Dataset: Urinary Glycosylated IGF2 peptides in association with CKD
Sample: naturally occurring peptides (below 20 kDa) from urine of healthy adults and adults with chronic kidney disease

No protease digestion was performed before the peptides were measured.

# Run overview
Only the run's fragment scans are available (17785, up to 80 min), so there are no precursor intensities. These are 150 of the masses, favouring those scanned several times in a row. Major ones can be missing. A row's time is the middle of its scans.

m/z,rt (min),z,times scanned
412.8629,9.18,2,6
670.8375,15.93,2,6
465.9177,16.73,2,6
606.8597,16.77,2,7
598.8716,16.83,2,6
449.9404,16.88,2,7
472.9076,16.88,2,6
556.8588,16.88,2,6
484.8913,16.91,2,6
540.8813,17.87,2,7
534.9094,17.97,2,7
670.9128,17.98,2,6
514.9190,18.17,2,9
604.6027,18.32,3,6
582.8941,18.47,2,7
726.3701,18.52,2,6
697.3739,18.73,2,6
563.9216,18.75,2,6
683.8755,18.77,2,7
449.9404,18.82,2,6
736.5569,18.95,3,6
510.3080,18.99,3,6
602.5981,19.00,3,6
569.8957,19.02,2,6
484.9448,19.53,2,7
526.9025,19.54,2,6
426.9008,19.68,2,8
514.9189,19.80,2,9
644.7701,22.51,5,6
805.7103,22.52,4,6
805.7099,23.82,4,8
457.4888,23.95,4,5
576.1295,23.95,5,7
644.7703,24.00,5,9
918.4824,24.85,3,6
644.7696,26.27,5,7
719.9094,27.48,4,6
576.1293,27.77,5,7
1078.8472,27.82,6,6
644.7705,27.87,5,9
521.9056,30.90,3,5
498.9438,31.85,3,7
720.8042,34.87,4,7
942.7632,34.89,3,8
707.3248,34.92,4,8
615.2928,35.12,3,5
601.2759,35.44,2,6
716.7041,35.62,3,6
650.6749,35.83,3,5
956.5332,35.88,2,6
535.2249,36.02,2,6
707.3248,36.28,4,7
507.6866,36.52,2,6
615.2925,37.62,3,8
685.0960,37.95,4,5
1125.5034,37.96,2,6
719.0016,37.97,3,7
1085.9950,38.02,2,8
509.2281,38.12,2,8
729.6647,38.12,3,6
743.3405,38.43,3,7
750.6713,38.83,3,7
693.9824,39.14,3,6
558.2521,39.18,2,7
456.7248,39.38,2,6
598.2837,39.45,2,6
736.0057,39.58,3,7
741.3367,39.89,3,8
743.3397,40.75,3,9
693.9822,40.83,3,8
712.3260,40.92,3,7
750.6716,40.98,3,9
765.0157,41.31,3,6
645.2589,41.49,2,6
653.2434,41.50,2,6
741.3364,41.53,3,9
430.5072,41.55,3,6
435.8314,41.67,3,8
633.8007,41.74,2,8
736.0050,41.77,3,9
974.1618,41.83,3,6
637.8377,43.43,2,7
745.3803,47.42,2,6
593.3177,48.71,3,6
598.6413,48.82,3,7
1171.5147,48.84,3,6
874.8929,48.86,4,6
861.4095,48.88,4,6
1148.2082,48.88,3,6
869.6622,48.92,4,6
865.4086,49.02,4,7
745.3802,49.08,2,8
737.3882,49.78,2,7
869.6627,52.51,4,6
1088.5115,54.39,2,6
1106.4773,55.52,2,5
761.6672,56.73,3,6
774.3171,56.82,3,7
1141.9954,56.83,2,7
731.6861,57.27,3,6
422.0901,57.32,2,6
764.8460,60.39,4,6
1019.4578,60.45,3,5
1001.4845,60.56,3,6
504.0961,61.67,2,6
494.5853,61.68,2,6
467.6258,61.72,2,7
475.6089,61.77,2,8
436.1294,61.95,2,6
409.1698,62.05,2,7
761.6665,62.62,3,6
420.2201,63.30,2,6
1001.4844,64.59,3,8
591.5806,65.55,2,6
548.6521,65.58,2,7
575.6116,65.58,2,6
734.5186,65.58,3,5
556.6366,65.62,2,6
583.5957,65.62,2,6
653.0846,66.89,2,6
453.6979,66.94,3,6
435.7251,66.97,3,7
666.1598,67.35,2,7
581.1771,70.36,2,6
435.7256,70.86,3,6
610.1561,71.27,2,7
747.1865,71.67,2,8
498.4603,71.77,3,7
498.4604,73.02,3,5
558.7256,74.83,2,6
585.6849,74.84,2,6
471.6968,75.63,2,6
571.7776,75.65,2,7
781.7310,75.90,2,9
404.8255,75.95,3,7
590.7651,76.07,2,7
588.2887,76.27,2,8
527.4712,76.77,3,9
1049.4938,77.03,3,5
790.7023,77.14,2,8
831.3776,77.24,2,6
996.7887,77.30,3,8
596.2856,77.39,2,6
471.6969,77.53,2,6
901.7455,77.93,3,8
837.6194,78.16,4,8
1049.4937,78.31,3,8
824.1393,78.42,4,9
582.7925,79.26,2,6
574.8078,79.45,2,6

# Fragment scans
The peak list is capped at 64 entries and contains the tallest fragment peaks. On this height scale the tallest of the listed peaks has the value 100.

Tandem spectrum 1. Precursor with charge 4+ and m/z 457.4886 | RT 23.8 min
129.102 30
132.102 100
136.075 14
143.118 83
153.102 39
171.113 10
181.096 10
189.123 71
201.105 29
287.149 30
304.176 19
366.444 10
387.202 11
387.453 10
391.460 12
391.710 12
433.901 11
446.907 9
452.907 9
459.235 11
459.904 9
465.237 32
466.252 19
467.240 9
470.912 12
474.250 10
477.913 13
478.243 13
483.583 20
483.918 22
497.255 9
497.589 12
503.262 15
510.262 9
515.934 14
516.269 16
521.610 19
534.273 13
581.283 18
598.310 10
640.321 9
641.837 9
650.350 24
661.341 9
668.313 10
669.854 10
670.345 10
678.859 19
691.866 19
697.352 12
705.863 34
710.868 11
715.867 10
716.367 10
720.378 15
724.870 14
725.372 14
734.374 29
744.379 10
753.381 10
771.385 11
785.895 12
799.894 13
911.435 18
Plausible peptides:
* FRYNSKDRKSQPMGL	high, 99%
Labelled peaks:
132.102: y1
189.123: y2
516.269: y9 2+
304.176: b2
467.240: b3
581.283: b4
668.313: b5
911.435: b7
534.273: b8 2+
641.837: b10 2+
705.863: b11 2+
470.912: b11 3+
503.262: b12 3+
171.113: y2-H2O
753.381: y13-H2O 2+
287.149: b2-NH3
697.352: b11-NH3 2+
640.321: a5
136.075: Y immonium

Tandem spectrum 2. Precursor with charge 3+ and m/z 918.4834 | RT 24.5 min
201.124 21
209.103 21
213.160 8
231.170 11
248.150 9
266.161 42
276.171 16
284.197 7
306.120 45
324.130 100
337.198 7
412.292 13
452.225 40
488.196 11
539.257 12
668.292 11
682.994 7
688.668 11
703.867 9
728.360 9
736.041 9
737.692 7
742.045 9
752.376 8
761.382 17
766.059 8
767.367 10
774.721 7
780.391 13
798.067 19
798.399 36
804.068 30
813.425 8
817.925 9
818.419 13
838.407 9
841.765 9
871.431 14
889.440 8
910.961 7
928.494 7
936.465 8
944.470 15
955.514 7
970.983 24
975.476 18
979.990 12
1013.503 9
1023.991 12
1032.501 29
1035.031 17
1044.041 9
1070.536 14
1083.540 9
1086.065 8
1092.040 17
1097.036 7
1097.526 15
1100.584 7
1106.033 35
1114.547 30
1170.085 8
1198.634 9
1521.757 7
Plausible peptides:
* DAHKSEVAHRFKDLGEENFKALVL	high, 99%
Labelled peaks:
231.170: y2
324.130: b3
452.225: b4
539.257: b5
668.292: b6
767.367: b7
838.407: b8
975.476: b9
703.867: b12 2+
1521.757: b13
761.382: b13 2+
817.925: b14 2+
910.961: b16 2+
1032.501: b18 2+
1106.033: b19 2+
1170.085: b20 2+
213.160: y2-H2O
306.120: b3-H2O
1114.547: b10-NH3
752.376: b13-H2O 2+
1023.991: b18-NH3 2+
1097.036: b19-H2O 2+
1097.526: b19-NH3 2+
209.103: AH internal
266.161: HK internal
276.171: FK internal
284.197: ALV internal
337.198: AHK internal
412.292: KALV internal

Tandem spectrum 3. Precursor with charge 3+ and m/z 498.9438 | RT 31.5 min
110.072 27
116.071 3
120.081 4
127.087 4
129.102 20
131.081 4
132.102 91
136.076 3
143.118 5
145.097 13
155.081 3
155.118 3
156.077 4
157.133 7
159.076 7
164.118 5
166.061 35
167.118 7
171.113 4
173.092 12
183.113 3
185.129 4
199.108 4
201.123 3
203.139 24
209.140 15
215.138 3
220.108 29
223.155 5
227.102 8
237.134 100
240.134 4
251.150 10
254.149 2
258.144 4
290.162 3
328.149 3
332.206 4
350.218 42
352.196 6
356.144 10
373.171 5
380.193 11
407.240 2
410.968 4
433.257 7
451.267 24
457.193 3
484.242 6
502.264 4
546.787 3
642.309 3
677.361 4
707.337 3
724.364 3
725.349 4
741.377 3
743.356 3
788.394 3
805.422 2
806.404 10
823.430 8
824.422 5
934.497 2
Plausible peptides:
* VHLTPEEKSAVTAL	high, 99%
Labelled peaks:
132.102: y1
203.139: y2
237.134: b2
350.218: b3
451.267: b4
677.361: b6
806.404: b7
934.497: b8
546.787: b10 2+
185.129: y2-H2O
332.206: b3-H2O
433.257: b4-H2O
788.394: b7-H2O
502.264: b9-H2O 2+
209.140: a2
131.081: SA-CO internal
143.118: AV-CO internal
145.097: TA-CO internal
155.081: TA-H2O internal
159.076: SA internal
171.113: AV internal
173.092: TA internal
183.113: VT-H2O internal
199.108: TP internal
201.123: VT internal
215.138: LT internal
223.155: HL-CO internal
227.102: PE internal
240.134: EK-H2O internal
251.150: HL internal
258.144: EK internal
328.149: TPE internal
352.196: HLT internal
356.144: PEE internal
457.193: TPEE internal
484.242: PEEK internal
642.309: PEEKSA internal
110.072: H immonium

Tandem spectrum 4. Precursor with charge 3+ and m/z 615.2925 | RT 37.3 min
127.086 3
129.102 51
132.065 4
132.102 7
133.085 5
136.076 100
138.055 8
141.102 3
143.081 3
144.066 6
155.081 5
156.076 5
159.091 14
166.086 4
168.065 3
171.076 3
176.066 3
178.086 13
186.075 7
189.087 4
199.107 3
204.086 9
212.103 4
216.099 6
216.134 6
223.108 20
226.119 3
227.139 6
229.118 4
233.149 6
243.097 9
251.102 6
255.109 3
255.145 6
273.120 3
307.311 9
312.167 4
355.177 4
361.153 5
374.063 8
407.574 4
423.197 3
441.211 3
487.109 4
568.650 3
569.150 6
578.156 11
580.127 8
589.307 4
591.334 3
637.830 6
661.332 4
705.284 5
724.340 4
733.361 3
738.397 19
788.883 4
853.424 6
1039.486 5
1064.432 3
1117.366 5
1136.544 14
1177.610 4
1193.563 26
Plausible peptides:
* YSQGSKGPGEDFRMATL	high, 99%
Labelled peaks:
132.102: y1
233.149: y2
591.334: y5
738.397: y6
853.424: y7
1039.486: y9
1136.544: y10
1193.563: y11
661.332: y12 2+
733.361: y14 2+
251.102: b2
361.153: b3-H2O
423.197: b9-NH3 2+
223.108: a2
127.086: GP-CO internal
155.081: GP internal
212.103: GPG internal
216.099: SQ internal
216.134: SK internal
255.109: SQG-H2O internal
273.120: SQG internal
136.076: Y immonium

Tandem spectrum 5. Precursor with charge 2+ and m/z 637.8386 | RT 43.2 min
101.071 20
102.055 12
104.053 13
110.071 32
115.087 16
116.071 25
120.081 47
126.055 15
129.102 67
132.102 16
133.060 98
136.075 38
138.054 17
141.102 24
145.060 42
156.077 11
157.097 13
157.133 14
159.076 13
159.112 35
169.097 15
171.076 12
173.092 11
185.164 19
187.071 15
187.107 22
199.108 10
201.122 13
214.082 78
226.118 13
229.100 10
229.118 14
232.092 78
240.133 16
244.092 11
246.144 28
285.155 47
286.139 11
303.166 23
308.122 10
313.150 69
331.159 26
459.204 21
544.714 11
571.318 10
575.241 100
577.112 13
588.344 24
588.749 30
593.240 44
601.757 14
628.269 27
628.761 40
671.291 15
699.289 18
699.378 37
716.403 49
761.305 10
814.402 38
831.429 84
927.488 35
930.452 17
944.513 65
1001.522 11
Plausible peptides:
* SGSVIDQSRVLN	high, 99%
Labelled peaks:
133.060: y1
246.144: y2
588.344: y5
716.403: y6
831.429: y7
944.513: y8
145.060: b2
232.092: b3
331.159: b4
930.452: b9
229.118: y2-NH3
571.318: y5-NH3
699.378: y6-NH3
814.402: y7-NH3
927.488: y8-NH3
214.082: b3-H2O
313.150: b4-H2O
303.166: a4
159.112: SV-CO internal
169.097: SV-H2O internal
187.107: SV internal
244.092: DQ internal
101.071: Q immonium

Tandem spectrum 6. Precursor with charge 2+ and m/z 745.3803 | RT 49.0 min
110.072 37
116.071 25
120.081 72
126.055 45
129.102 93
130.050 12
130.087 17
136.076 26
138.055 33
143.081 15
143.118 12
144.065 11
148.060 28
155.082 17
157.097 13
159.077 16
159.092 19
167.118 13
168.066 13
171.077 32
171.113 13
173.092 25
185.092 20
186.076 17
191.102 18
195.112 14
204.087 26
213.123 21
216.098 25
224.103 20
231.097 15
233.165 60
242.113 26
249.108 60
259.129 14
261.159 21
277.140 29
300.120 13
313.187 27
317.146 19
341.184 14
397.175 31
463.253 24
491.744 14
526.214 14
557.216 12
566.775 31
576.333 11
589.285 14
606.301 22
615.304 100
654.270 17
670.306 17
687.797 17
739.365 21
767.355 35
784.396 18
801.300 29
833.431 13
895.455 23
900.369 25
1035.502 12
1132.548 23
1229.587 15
Plausible peptides:
* IFPPSDEQLKSGTA	high, 99%
Labelled peaks:
191.102: y2
463.253: y5
576.333: y6
833.431: y8
1035.502: y10
1132.548: y11
566.775: y11 2+
1229.587: y12
615.304: y12 2+
261.159: b2
173.092: y2-H2O
317.146: y4-H2O
606.301: y12-H2O 2+
233.165: a2
300.120: PSD internal
526.214: PPSDE internal
557.216: PSDEQ internal
654.270: PPSDEQ internal
670.306: PSDEQL internal
120.081: F immonium

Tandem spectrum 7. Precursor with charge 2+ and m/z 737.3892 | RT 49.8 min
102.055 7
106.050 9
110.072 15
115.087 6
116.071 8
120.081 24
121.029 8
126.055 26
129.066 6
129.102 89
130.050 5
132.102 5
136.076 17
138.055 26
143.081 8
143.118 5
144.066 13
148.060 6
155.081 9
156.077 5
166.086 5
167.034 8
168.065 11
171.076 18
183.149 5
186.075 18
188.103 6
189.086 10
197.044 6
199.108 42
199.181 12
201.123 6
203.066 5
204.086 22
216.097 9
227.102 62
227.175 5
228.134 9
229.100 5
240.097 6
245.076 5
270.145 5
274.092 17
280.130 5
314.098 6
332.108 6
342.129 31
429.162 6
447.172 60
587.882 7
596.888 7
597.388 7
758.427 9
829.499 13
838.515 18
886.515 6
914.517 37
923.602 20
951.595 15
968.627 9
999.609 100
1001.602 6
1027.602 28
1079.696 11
Plausible peptides:
* FRVVAQGVGIPEDS	fairly high, 90%
Labelled peaks:
106.050: y1
447.172: y4
758.427: b7
914.517: b9
1027.602: b10
203.066: y2-H2O
332.108: y3-H2O
429.162: y4-H2O
999.609: a10
102.055: E immonium
120.081: F immonium

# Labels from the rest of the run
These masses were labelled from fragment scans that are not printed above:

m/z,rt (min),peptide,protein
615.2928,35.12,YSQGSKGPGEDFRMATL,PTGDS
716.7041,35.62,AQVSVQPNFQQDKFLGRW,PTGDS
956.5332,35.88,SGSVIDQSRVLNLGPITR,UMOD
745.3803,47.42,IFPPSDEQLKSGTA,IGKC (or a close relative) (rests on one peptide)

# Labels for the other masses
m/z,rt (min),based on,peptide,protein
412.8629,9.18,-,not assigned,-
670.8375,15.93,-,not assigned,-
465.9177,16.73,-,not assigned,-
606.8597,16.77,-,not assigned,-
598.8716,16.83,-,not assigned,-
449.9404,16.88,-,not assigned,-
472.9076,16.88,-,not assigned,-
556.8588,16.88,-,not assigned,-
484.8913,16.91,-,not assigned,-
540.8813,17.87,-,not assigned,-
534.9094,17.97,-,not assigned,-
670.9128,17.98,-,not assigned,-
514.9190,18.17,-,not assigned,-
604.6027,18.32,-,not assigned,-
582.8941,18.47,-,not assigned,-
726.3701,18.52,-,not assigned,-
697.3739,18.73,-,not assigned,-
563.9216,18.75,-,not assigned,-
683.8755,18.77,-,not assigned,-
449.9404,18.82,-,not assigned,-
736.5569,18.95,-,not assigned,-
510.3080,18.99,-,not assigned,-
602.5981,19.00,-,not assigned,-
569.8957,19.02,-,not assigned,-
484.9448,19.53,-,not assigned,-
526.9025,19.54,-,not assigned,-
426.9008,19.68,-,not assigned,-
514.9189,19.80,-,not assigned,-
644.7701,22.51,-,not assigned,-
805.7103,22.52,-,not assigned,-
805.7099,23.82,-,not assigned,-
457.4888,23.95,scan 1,FRYNSKDRKSQPMGL,AZGP1
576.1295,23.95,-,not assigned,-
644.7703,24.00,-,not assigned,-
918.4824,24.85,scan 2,DAHKSEVAHRFKDLGEENFKALVL,ALB
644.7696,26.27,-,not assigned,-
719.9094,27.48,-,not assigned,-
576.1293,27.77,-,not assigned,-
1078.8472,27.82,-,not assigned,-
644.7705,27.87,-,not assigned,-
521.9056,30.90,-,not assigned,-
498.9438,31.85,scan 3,VHLTPEEKSAVTAL,HBB (or a close relative)
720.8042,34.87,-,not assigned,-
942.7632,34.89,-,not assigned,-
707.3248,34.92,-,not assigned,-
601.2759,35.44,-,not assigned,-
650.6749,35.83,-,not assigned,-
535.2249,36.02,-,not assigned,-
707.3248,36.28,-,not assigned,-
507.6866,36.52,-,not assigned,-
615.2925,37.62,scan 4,YSQGSKGPGEDFRMATL,PTGDS
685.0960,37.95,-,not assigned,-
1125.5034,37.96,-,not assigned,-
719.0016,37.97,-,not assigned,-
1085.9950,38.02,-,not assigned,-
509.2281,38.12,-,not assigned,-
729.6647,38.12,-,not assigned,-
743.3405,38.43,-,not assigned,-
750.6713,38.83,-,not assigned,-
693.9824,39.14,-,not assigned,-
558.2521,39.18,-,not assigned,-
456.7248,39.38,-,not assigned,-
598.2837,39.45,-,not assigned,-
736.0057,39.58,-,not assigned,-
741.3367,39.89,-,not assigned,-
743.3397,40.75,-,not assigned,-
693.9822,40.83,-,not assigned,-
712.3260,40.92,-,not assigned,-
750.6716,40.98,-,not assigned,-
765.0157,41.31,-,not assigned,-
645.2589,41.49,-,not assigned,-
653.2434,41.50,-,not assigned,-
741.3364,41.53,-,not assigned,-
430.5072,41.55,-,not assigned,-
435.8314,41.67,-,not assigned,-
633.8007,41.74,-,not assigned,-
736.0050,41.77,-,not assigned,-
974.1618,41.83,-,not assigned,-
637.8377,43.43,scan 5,SGSVIDQSRVLN,UMOD
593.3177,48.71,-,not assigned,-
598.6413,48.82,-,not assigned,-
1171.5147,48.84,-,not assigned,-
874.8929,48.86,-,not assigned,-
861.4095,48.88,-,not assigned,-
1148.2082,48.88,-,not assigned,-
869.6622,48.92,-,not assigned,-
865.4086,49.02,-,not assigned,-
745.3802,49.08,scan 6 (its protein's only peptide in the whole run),IFPPSDEQLKSGTA,IGKC (or a close relative) (rests on one peptide)
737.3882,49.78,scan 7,FRVVAQGVGIPEDS,AMBP
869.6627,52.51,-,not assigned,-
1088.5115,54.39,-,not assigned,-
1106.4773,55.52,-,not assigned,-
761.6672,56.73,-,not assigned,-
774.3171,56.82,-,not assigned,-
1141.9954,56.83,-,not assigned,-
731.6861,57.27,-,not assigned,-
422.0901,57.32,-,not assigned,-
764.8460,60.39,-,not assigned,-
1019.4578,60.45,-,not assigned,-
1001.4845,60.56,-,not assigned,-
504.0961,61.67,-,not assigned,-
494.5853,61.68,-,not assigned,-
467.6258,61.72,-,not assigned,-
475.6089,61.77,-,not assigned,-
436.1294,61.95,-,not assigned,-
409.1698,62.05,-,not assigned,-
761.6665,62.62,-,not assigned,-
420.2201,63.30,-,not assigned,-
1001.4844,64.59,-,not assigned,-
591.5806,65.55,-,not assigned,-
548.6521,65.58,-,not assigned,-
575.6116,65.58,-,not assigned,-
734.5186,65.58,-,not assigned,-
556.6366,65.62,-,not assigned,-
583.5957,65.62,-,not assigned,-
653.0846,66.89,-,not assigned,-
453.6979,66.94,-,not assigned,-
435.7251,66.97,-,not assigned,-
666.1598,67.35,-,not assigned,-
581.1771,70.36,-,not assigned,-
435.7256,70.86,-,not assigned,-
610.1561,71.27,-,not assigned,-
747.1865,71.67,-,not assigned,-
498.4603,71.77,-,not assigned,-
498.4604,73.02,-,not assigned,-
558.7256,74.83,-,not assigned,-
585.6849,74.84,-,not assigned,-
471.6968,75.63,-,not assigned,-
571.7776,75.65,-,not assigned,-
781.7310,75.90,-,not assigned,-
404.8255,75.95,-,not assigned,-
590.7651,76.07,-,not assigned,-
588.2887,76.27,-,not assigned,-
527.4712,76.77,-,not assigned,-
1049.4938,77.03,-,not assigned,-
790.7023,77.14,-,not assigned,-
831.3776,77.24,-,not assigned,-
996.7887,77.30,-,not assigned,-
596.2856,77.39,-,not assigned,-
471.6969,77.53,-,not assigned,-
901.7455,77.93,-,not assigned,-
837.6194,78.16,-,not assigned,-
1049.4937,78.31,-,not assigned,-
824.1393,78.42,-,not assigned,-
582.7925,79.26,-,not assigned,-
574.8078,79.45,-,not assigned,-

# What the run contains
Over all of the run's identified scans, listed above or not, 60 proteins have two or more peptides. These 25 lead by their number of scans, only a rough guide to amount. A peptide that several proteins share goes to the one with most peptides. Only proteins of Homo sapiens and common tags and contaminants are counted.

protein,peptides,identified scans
"Uromodulin (UMOD, P07911)",58,1230
"Albumin (ALB, P02768)",13,603
"Kininogen-1 (KNG1, P01042)",18,194
"Protein AMBP (AMBP, P02760)",17,164
"Phosphoinositide-3-kinase-interacting protein 1 (PIK3IP1, Q96FE7)",7,123
"Prostaglandin-H2 D-isomerase (PTGDS, P41222)",12,85
"Osteopontin (SPP1, P10451)",39,71
"Fibrinogen alpha chain (FGA, P02671)",19,50
"Hemoglobin subunit beta (HBB, P68871)",10,42
"Hemoglobin subunit alpha (HBA1, P69905)",13,20
"Clusterin (CLU, P10909)",8,19
"Collagen alpha-1(XVIII) chain (COL18A1, P39060)",8,18
"Kallikrein-1 (KLK1, P06870)",2,17
"CD99 antigen (CD99, P14209)",9,15
"Insulin-like growth factor 2 (IGF2, P01344)",2,14
"Alpha-1-antitrypsin (SERPINA1, P01009)",7,12
"Secreted and transmembrane protein 1 (SECTM1, Q8WVN6)",6,12
"Zinc-alpha-2-glycoprotein (AZGP1, P25311)",3,12
"Basement membrane-specific heparan sulfate proteoglycan core protein (HSPG2, P98160)",3,12
"Protein S100-A9 (S100A9, P06702)",7,10
"Pepsin A-4 (PGA4, P0DJD7) (or a close relative)",4,10
"Polymeric immunoglobulin receptor (PIGR, P01833)",6,9
"Alpha-2-HS-glycoprotein (AHSG, P02765)",4,9
"ProSAAS (PCSK1N, Q9UHG2)",5,7
"Endothelial protein C receptor (PROCR, Q9UNN8)",4,7